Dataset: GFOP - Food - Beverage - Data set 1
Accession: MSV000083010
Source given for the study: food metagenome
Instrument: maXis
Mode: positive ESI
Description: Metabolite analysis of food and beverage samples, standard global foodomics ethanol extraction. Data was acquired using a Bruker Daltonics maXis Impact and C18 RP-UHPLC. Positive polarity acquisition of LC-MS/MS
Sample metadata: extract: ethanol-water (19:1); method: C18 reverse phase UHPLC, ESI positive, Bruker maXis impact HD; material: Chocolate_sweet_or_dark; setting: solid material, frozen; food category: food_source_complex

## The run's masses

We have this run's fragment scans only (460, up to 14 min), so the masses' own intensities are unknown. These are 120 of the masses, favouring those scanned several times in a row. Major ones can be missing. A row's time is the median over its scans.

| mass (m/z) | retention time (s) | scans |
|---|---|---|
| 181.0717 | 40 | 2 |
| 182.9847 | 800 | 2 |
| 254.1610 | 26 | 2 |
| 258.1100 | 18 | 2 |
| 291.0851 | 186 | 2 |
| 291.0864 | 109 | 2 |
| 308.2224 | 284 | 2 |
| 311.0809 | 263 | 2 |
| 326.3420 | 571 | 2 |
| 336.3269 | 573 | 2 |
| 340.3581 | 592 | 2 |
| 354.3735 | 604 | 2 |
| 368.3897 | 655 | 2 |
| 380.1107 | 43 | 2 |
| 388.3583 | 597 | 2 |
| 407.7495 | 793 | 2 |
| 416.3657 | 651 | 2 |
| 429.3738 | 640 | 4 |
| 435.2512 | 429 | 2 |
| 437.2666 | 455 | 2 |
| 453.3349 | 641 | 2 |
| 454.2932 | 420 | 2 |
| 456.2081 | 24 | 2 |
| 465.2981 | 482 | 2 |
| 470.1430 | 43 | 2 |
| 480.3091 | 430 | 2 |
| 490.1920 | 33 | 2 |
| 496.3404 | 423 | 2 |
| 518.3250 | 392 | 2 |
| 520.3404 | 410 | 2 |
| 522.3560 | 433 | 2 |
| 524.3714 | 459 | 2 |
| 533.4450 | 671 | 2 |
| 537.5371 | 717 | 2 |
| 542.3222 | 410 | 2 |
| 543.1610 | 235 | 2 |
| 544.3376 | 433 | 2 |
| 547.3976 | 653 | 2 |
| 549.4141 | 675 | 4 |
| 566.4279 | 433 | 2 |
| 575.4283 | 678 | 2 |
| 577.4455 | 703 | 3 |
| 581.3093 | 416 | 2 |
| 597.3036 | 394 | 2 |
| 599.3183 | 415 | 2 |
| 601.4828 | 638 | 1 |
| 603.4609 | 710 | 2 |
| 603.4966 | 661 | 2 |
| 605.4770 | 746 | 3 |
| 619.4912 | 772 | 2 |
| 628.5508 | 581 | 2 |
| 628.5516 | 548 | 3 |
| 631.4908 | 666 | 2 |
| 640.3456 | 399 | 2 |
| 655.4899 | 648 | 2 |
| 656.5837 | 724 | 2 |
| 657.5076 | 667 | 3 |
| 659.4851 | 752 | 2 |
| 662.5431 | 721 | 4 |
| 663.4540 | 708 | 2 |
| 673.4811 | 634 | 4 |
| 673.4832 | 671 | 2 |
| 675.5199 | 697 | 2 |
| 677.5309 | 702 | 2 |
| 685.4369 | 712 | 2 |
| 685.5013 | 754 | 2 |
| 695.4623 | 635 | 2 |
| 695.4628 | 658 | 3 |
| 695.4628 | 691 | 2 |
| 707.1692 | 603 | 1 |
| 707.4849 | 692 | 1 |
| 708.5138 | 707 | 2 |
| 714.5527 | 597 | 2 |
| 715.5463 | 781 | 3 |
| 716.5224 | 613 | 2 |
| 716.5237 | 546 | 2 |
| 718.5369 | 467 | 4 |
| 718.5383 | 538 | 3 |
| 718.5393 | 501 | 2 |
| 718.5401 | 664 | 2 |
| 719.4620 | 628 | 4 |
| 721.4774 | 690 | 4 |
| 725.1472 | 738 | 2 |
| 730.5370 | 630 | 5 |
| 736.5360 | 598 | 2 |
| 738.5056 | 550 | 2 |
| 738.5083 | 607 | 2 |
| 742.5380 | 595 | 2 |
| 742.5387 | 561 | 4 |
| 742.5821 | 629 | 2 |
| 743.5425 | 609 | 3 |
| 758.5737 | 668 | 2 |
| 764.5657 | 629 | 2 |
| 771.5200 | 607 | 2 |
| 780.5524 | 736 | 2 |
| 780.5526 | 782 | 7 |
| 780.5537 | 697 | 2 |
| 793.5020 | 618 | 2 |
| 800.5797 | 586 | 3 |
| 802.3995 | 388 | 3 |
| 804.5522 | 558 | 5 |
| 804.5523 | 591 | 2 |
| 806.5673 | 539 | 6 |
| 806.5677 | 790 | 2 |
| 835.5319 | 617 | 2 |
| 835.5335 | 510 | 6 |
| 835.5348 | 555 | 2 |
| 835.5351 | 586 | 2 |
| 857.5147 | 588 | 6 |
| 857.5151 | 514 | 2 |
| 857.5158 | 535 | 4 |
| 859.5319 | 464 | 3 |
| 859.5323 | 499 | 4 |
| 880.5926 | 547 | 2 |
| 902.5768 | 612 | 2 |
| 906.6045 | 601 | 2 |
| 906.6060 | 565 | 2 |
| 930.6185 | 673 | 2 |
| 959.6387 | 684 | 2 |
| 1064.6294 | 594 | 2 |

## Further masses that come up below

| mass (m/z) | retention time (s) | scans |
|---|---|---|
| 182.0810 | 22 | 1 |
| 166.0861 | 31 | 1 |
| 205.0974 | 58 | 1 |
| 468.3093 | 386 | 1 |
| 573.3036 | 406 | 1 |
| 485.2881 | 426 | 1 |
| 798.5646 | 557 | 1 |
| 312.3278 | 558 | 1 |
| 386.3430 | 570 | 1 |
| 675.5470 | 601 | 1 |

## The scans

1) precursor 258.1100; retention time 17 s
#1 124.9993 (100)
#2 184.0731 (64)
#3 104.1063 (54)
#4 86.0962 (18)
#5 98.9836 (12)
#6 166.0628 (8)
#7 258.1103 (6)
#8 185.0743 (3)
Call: C8H20NO6P, seen as [M+H]+. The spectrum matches Glycero-3-phosphocholine, C[N+](C)(C)CCOP(=O)([O-])OCC(O)CO (MSI level 2). Belongs to Lipids and lipid-like molecules / Glycerophospholipids.
Peak assignments: 258.1103 C8H21NO6P+ (precursor); 184.0731 C5H15NO4P+ phosphocholine head group; 166.0628 C5H13NO3P+ (piece *P(=O)([O-])OCC[N+](C)(C)C); 124.9993 C2H6O4P+; 104.1063 C5H14NO+ choline; 98.9836 H4O4P+; 86.0962 C5H12N+

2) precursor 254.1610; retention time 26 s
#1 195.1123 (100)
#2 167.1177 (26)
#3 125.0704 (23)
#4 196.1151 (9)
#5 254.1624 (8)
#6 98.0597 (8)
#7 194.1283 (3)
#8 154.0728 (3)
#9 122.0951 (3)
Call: [M+H]+ of C11H19N5O2; a weak lead is Verpacamide A, NC(N)=NCCCC1NC(=O)C2CCCN2C1=O or something close to it. Class: Carboxylic acids and derivatives.
Peak assignments: 254.1624 C11H20N5O2+ (precursor); 195.1123 C10H15N2O2+ (loss of CH5N3); 167.1177 C9H15N2O+ (loss of C2H5N3O); 125.0704 C6H9N2O+; 98.0597 C5H8NO+

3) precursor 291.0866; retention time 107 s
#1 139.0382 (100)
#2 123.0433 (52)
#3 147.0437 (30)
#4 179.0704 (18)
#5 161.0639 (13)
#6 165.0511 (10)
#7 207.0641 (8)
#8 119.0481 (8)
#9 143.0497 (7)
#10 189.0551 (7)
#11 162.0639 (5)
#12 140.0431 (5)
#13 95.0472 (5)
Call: Putatively epicatechin (C15H14O6, [M+H]+): Oc1cc(O)c2c(c1)OC(c1ccc(O)c(O)c1)C(O)C2 The spectrum does not separate it from 3`,4,4`,5,7-Pentahydroxyflavan (Oc1cc(O)c2c(c1)OC(c1ccc(O)c(O)c1)CC2O). Compound class: Phenylpropanoids and polyketides / Flavonoids.
Peak assignments: 207.0641 C11H11O4+ (loss of C4H4O2); 179.0704 C10H11O3+; 147.0437 C9H7O2+; 143.0497 C10H7O+; 139.0382 C7H7O3+; 123.0433 C7H7O2+; 119.0481 C8H7O+

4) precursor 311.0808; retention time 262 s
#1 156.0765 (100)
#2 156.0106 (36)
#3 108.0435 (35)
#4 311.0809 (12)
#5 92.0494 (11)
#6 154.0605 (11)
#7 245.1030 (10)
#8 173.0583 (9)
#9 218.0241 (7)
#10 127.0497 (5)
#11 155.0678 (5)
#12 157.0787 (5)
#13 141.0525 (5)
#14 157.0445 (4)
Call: [M+H]+ of C12H14N4O4S, probably Sulfadimethoxine, COc1cc(NS(=O)(=O)c2ccc(N)cc2)nc(OC)n1. Class: Benzene and substituted derivatives.
Ranked candidates for C12H14N4O4S [M+H]+: Sulfadimethoxine, COc1cc(NS(=O)(=O)c2ccc(N)cc2)nc(OC)n1 (79%); sulphamoprine, COc1cc(OC)nc(NS(=O)(=O)c2ccc(N)cc2)n1 (9%); Sulfadoxine, COc1ncnc(NS(=O)(=O)c2ccc(N)cc2)c1OC (5%); not listed (7%)
Peak assignments: 311.0809 C12H15N4O4S+ (precursor); 245.1030 C12H13N4O2+ (loss of H2O2S); 156.0765 C6H10N3O2+ (piece *Nc1cc(OC)nc(OC)n1); 156.0106 C6H6NO2S+ (piece *S(=O)(=O)c1ccc(N)cc1); 154.0605 C6H8N3O2+ (piece *Nc1cc(OC)nc(OC)n1); 127.0497 C5H7N2O2+; 108.0435 C6H6NO+; 92.0494 C6H6N+ (piece *c1ccc(N)cc1)

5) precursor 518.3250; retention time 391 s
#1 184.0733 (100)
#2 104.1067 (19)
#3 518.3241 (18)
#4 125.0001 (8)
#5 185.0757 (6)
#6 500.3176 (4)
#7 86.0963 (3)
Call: lysophosphatidylcholine; LPC 18:3; C26H48NO7P; [M+H]+. The chain is known only by its carbons and double bonds.
Peak assignments: 518.3241 C26H49NO7P+ (precursor); 184.0733 C5H15NO4P+; 125.0001 C2H6O4P+; 104.1067 C5H14NO+

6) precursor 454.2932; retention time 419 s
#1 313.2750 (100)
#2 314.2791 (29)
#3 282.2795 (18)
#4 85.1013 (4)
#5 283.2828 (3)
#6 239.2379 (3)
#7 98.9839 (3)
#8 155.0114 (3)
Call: lysophosphatidylethanolamine; LPE 16:0; C21H44NO7P; [M+H]+.
Peak assignments: 282.2795 C18H36NO+

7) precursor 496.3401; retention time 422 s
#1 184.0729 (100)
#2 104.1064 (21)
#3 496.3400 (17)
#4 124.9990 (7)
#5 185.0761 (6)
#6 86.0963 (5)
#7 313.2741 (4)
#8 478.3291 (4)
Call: Level 3: LPC 16:0 | C24H50NO7P | [M+H]+. The spectrum gives chain length, not branching or attachment site.
Peak assignments: 496.3400 C24H51NO7P+ (precursor); 313.2741 C19H37O3+; 184.0729 C5H15NO4P+; 124.9990 C2H6O4P+; 104.1064 C5H14NO+; 86.0963 C5H12N+

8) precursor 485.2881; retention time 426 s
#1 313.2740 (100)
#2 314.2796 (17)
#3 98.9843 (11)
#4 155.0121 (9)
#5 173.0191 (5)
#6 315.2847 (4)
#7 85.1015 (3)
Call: [M+H]+ of LPG 16:0, C22H45O9P; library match, given at the level the spectrum supports. Branching and the place of the chain on the backbone are not determined. Class: lysophosphatidylglycerol.
Peak assignments: 313.2740 C19H37O3+

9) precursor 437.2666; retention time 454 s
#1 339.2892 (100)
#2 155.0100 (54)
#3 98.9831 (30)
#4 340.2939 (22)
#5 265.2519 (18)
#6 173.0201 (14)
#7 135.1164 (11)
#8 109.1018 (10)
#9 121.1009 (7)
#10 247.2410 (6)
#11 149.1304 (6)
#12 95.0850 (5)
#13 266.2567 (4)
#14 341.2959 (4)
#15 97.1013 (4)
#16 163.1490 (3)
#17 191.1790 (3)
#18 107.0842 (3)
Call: C21H41O7P, seen as [M+H]+: LPA 18:1. Class: lysophosphatidic acid.
Peak assignments: 339.2892 C21H39O3+ (loss of H3PO4); 265.2519 C18H33O+; 247.2410 C18H31+; 173.0201 C3H10O6P+; 155.0100 C3H8O5P+; 135.1164 C10H15+; 121.1009 C9H13+; 109.1018 C8H13+; 98.9831 H4O4P+; 97.1013 C7H13+; 95.0850 C7H11+

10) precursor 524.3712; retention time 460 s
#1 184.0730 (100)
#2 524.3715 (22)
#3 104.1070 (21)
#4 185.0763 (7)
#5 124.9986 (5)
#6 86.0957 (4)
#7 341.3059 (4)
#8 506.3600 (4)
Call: LPC 18:0, C26H54NO7P, [M+H]+; lysophosphatidylcholine by its class-specific fragments.
Peak assignments: 524.3715 C26H55NO7P+ (precursor); 184.0730 C5H15NO4P+; 124.9986 C2H6O4P+; 104.1070 C5H14NO+; 86.0957 C5H12N+

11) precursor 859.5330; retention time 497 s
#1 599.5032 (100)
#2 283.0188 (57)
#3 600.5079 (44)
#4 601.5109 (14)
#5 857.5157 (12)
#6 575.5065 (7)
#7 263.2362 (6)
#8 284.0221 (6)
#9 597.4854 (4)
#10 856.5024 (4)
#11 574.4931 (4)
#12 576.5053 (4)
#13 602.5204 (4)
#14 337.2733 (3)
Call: A weak lead: PI 36:4, C45H79O13P, [M+H]+. A better scan would help confirm this.
Peak assignments: 599.5032 C39H67O4+; 263.2362 C18H31O+

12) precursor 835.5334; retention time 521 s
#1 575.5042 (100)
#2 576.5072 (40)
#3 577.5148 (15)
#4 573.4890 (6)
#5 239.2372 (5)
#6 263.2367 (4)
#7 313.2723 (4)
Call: A weak lead: PI 34:2, C43H79O13P, [M+H]+.
Peak assignments: 577.5148 C37H69O4+; 575.5042 C37H67O4+; 263.2367 C18H31O+; 239.2372 C16H31O+

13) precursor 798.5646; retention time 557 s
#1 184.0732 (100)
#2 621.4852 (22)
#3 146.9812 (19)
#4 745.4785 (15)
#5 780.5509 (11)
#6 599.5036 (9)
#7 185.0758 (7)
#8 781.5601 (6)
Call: Lipid PC 36:4;O (C44H80NO9P, [M+H]+); chains and positions are not fixed.
Peak assignments: 780.5509 C44H79NO8P+ (loss of H2O); 184.0732 C5H15NO4P+

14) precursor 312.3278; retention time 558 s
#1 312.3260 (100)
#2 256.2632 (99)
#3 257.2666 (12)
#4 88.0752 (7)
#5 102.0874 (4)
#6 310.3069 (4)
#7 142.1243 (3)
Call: [M+H]+ of C20H41NO; a weak lead is N-ethyloctadecanamide, CCCCCCCCCCCCCCCCCC(=O)NCC or something close to it. Class: Fatty Acyls.
Peak assignments: 312.3260 C20H42NO+ (precursor); 256.2632 C16H34NO+ (loss of C4H8); 88.0752 C4H10NO+

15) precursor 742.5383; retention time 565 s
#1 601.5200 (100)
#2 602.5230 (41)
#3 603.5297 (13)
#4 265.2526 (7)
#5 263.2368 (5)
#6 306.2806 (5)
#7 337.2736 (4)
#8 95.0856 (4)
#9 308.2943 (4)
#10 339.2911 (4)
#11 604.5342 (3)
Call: Level 3: PE 36:3 | C41H76NO8P | [M+H]+.
Peak assignments: 603.5297 C39H71O4+; 601.5200 C39H69O4+; 265.2526 C18H33O+; 263.2368 C18H31O+

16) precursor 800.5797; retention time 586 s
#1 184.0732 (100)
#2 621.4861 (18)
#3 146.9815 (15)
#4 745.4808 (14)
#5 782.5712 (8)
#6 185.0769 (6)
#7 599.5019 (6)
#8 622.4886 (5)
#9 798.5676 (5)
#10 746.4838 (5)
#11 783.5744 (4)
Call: A weak lead: PC 36:3;O, C44H82NO9P, [M+H]+.
Peak assignments: 599.5019 C39H67O4+; 184.0732 C5H15NO4P+

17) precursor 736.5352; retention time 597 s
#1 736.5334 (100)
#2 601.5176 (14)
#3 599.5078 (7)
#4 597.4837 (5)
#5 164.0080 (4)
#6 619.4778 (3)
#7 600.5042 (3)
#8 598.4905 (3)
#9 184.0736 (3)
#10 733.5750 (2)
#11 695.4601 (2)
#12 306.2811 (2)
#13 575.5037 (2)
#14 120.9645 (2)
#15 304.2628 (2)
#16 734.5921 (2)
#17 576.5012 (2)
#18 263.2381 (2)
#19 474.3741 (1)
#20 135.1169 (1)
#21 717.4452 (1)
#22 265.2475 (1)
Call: A weak lead: HexCer 34:2;O3, C40H75NO9, [M+Na]+. Another ion of the same compound would help confirm this.
Peak assignments: 736.5334 C40H75NNaO9+ (precursor); 619.4778 C34H67O9+; 575.5037 C37H67O4+; 304.2628 C20H34NO+; 164.0080 C6H5NaO4+•; 135.1169 C10H15+

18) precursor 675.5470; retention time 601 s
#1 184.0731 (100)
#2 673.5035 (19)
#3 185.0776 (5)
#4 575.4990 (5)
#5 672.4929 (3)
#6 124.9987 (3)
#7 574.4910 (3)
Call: Fragments are those of a sphingomyelin. Mass fits SM 32:1;O2, C37H75N2O6P, as [M+H]+.
Peak assignments: 184.0731 C5H15NO4P+

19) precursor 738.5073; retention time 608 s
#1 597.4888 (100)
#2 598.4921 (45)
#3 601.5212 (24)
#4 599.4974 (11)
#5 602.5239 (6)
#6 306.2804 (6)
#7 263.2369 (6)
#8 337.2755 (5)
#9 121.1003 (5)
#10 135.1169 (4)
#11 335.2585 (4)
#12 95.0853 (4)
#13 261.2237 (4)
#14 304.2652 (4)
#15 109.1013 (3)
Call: [M+H]+ of PE 36:5, C41H72NO8P (rule-based lipid annotation).
Peak assignments: 597.4888 C39H65O4+; 263.2369 C18H31O+; 135.1169 C10H15+; 121.1003 C9H13+

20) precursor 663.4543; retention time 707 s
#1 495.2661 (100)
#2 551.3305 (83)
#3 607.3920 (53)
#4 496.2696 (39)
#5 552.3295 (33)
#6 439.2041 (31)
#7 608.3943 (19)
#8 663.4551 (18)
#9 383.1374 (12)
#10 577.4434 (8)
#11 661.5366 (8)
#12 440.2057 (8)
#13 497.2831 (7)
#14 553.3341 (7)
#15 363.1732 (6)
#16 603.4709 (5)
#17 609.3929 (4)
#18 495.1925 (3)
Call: Putatively Tris(2,4-di-tert-butylphenyl)phosphate (C42H63O4P, [M+H]+): CC(C)(C)c1ccc(OP(=O)(Oc2ccc(C(C)(C)C)cc2C(C)(C)C)Oc2ccc(C(C)(C)C)cc2C(C)(C)C)c(C(C)(C)C)c1 Isomers are not excluded. (Organic acids and derivatives > Organic phosphoric acids and derivatives).
Peak assignments: 663.4551 C42H64O4P+ (precursor); 607.3920 C38H56O4P+ (loss of C4H8); 495.2661 C30H40O4P+; 439.2041 C26H32O4P+; 383.1374 C22H24O4P+

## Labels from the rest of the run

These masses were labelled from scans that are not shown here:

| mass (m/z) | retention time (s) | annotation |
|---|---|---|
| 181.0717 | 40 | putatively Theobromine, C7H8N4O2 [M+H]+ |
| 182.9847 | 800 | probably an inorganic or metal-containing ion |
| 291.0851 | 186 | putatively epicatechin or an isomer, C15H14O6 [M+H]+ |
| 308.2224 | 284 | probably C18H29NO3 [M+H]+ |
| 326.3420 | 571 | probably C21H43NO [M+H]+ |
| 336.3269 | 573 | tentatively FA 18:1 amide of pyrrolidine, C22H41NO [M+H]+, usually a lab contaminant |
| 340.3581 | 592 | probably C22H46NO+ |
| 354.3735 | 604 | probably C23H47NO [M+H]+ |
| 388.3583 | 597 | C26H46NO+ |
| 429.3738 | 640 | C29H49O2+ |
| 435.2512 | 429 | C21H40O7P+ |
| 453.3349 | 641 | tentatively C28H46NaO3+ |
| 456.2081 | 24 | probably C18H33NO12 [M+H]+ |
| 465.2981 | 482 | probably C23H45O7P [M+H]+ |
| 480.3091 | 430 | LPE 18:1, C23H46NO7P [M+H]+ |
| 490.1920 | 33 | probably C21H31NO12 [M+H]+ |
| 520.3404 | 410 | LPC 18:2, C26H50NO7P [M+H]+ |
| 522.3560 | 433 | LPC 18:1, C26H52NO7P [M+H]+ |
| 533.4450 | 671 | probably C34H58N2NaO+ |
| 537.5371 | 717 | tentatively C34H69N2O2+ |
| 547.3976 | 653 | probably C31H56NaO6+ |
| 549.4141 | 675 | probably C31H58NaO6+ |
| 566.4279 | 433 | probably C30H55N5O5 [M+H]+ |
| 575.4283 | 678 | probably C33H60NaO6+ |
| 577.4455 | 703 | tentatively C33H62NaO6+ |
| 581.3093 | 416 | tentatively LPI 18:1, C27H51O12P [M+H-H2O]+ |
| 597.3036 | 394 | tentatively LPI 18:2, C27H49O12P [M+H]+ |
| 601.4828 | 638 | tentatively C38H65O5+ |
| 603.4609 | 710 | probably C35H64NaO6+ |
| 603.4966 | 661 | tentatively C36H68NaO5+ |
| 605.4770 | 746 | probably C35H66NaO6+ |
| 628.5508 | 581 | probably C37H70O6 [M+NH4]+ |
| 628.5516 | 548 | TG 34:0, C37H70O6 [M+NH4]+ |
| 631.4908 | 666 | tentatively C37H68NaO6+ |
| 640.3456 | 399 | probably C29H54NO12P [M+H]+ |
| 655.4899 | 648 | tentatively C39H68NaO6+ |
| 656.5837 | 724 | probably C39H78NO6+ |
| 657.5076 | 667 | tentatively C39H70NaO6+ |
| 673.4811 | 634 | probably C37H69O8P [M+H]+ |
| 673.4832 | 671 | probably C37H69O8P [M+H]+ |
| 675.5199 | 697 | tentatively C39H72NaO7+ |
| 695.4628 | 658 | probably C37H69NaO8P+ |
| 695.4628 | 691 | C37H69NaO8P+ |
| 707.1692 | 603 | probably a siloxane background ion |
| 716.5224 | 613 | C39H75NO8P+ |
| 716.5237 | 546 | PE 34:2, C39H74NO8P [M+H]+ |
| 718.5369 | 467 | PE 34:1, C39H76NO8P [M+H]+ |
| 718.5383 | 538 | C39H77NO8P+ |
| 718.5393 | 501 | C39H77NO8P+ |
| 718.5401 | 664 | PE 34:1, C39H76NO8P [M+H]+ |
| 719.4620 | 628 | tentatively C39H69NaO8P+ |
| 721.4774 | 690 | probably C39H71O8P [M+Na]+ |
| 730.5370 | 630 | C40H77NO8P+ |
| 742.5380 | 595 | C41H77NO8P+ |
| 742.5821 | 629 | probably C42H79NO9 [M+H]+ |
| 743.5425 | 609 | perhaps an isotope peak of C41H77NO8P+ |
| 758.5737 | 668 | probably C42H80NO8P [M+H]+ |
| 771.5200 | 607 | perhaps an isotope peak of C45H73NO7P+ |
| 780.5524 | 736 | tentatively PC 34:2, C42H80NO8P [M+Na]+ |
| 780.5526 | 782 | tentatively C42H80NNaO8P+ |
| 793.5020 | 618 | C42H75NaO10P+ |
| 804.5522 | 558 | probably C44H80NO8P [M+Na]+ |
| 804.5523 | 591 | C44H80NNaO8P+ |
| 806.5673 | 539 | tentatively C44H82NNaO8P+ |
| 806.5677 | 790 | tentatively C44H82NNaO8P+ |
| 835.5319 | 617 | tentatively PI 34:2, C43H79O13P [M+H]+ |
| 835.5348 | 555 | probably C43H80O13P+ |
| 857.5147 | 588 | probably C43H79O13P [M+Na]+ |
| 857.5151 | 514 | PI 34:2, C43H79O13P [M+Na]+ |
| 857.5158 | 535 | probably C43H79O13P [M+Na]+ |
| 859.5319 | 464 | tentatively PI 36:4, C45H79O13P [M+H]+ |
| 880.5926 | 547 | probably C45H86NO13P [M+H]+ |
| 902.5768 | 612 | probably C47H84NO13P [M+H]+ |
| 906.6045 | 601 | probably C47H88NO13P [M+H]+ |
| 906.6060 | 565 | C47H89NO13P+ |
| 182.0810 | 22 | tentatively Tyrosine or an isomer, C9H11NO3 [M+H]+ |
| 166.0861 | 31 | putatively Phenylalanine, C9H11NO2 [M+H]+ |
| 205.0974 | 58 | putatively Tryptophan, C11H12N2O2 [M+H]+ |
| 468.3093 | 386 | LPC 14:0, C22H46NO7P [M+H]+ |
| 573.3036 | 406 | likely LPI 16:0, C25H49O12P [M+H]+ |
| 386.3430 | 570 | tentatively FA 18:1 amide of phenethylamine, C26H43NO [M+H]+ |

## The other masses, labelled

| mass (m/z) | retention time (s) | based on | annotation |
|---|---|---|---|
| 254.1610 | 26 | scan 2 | tentatively Verpacamide A or an isomer, C11H19N5O2 [M+H]+ |
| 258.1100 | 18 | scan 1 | putatively Glycero-3-phosphocholine, C8H20NO6P [M+H]+ |
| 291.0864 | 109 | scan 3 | putatively epicatechin or an isomer, C15H14O6 [M+H]+ |
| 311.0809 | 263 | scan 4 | likely Sulfadimethoxine, C12H14N4O4S [M+H]+, often an added standard |
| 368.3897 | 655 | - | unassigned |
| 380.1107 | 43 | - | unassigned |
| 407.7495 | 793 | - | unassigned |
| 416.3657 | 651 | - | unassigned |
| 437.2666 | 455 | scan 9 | putatively LPA 18:1, C21H41O7P [M+H]+ |
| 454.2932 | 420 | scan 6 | LPE 16:0, C21H44NO7P [M+H]+ |
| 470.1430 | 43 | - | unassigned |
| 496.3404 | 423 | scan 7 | LPC 16:0, C24H50NO7P [M+H]+ |
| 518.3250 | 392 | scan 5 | LPC 18:3, C26H48NO7P [M+H]+ |
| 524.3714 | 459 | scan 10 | LPC 18:0, C26H54NO7P [M+H]+ |
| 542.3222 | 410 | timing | probably [M+Na]+ of the molecule that gives 520.3404 (LPC 18:2) |
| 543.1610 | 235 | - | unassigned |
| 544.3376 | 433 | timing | probably [M+Na]+ of the molecule that gives 522.3560 (LPC 18:1) |
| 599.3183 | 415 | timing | probably [M+H]+ of the molecule that gives 581.3093 (tentatively LPI 18:1) |
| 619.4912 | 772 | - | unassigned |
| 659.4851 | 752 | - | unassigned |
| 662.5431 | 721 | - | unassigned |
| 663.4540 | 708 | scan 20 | putatively Tris(2,4-di-tert-butylphenyl)phosphate, C42H63O4P [M+H]+, usually a lab contaminant |
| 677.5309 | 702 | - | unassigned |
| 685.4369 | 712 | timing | probably [M+Na]+ of the molecule that gives 663.4540 (putatively Tris(2,4-di-tert-butylphenyl)phosphate), usually a lab contaminant |
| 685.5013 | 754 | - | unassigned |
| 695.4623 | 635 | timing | probably [M+Na]+ of the molecule that gives 673.4811 (C37H69O8P) |
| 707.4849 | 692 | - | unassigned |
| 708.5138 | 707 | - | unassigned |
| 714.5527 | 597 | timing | probably [M+H]+ of the molecule that gives 736.5360 (tentatively HexCer 34:2;O3) |
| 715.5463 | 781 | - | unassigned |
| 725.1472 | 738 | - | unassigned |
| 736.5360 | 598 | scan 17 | tentatively HexCer 34:2;O3, C40H75NO9 [M+Na]+ |
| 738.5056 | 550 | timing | probably [M+Na]+ of the molecule that gives 716.5237 (PE 34:2) |
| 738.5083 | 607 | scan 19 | PE 36:5, C41H72NO8P [M+H]+ |
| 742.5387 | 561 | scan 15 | PE 36:3, C41H76NO8P [M+H]+ |
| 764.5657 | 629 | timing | probably [M+Na]+ of the molecule that gives 742.5821 (C42H79NO9) |
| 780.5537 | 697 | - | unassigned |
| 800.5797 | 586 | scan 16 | tentatively PC 36:3;O, C44H82NO9P [M+H]+ |
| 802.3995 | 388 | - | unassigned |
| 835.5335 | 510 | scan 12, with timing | probably [M+H]+ of the molecule that gives 857.5151 (PI 34:2) |
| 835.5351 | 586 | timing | probably [M+H]+ of the molecule that gives 857.5147 (C43H79O13P) |
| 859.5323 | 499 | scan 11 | tentatively PI 36:4, C45H79O13P [M+H]+ |
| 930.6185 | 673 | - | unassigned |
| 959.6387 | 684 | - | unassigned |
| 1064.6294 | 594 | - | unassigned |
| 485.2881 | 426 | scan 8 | putatively LPG 16:0, C22H45O9P [M+H]+ |
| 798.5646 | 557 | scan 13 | PC 36:4;O, C44H80NO9P [M+H]+ |
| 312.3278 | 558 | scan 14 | tentatively N-ethyloctadecanamide or an isomer, C20H41NO [M+H]+, usually a lab contaminant |
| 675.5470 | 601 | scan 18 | SM 32:1;O2, C37H75N2O6P [M+H]+ |

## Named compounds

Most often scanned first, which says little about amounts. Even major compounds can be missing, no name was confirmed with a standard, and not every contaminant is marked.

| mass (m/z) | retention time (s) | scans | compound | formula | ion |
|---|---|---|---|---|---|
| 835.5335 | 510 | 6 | PI 34:2 | C43H79O13P | probably [M+H]+ |
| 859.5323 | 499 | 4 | tentatively PI 36:4 | C45H79O13P | [M+H]+ |
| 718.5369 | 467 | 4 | PE 34:1 | C39H76NO8P | [M+H]+ |
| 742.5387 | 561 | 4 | PE 36:3 | C41H76NO8P | [M+H]+ |
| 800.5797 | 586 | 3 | tentatively PC 36:3;O | C44H82NO9P | [M+H]+ |
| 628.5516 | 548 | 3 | TG 34:0 | C37H70O6 | [M+NH4]+ |
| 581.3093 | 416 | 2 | tentatively LPI 18:1 | C27H51O12P | [M+H-H2O]+ |
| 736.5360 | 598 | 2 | tentatively HexCer 34:2;O3 | C40H75NO9 | [M+Na]+ |
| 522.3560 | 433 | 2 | LPC 18:1 | C26H52NO7P | [M+H]+ |
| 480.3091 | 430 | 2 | LPE 18:1 | C23H46NO7P | [M+H]+ |
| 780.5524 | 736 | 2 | tentatively PC 34:2 | C42H80NO8P | [M+Na]+ |
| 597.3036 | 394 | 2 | tentatively LPI 18:2 | C27H49O12P | [M+H]+ |
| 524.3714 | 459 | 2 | LPC 18:0 | C26H54NO7P | [M+H]+ |
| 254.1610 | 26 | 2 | tentatively Verpacamide A or an isomer | C11H19N5O2 | [M+H]+ |
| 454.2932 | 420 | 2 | LPE 16:0 | C21H44NO7P | [M+H]+ |
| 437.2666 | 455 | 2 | putatively LPA 18:1 | C21H41O7P | [M+H]+ |
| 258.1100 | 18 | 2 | putatively Glycero-3-phosphocholine | C8H20NO6P | [M+H]+ |
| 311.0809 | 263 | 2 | likely Sulfadimethoxine, often an added standard | C12H14N4O4S | [M+H]+ |
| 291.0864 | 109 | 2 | putatively epicatechin or an isomer | C15H14O6 | [M+H]+ |
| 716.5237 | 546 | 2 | PE 34:2 | C39H74NO8P | [M+H]+ |
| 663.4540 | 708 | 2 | putatively Tris(2,4-di-tert-butylphenyl)phosphate, usually a lab contaminant | C42H63O4P | [M+H]+ |
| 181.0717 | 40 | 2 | putatively Theobromine | C7H8N4O2 | [M+H]+ |
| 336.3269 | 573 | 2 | tentatively FA 18:1 amide of pyrrolidine, usually a lab contaminant | C22H41NO | [M+H]+ |
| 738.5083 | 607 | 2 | PE 36:5 | C41H72NO8P | [M+H]+ |
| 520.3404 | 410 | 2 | LPC 18:2 | C26H50NO7P | [M+H]+ |
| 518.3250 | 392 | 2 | LPC 18:3 | C26H48NO7P | [M+H]+ |
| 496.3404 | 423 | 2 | LPC 16:0 | C24H50NO7P | [M+H]+ |
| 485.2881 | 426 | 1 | putatively LPG 16:0 | C22H45O9P | [M+H]+ |
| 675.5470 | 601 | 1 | SM 32:1;O2 | C37H75N2O6P | [M+H]+ |
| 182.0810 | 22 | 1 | tentatively Tyrosine or an isomer | C9H11NO3 | [M+H]+ |
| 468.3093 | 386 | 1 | LPC 14:0 | C22H46NO7P | [M+H]+ |
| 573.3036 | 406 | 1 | likely LPI 16:0 | C25H49O12P | [M+H]+ |
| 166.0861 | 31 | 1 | putatively Phenylalanine | C9H11NO2 | [M+H]+ |
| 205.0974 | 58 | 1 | putatively Tryptophan | C11H12N2O2 | [M+H]+ |
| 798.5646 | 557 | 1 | PC 36:4;O | C44H80NO9P | [M+H]+ |
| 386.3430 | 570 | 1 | tentatively FA 18:1 amide of phenethylamine | C26H43NO | [M+H]+ |
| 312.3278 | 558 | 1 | tentatively N-ethyloctadecanamide or an isomer, usually a lab contaminant | C20H41NO | [M+H]+ |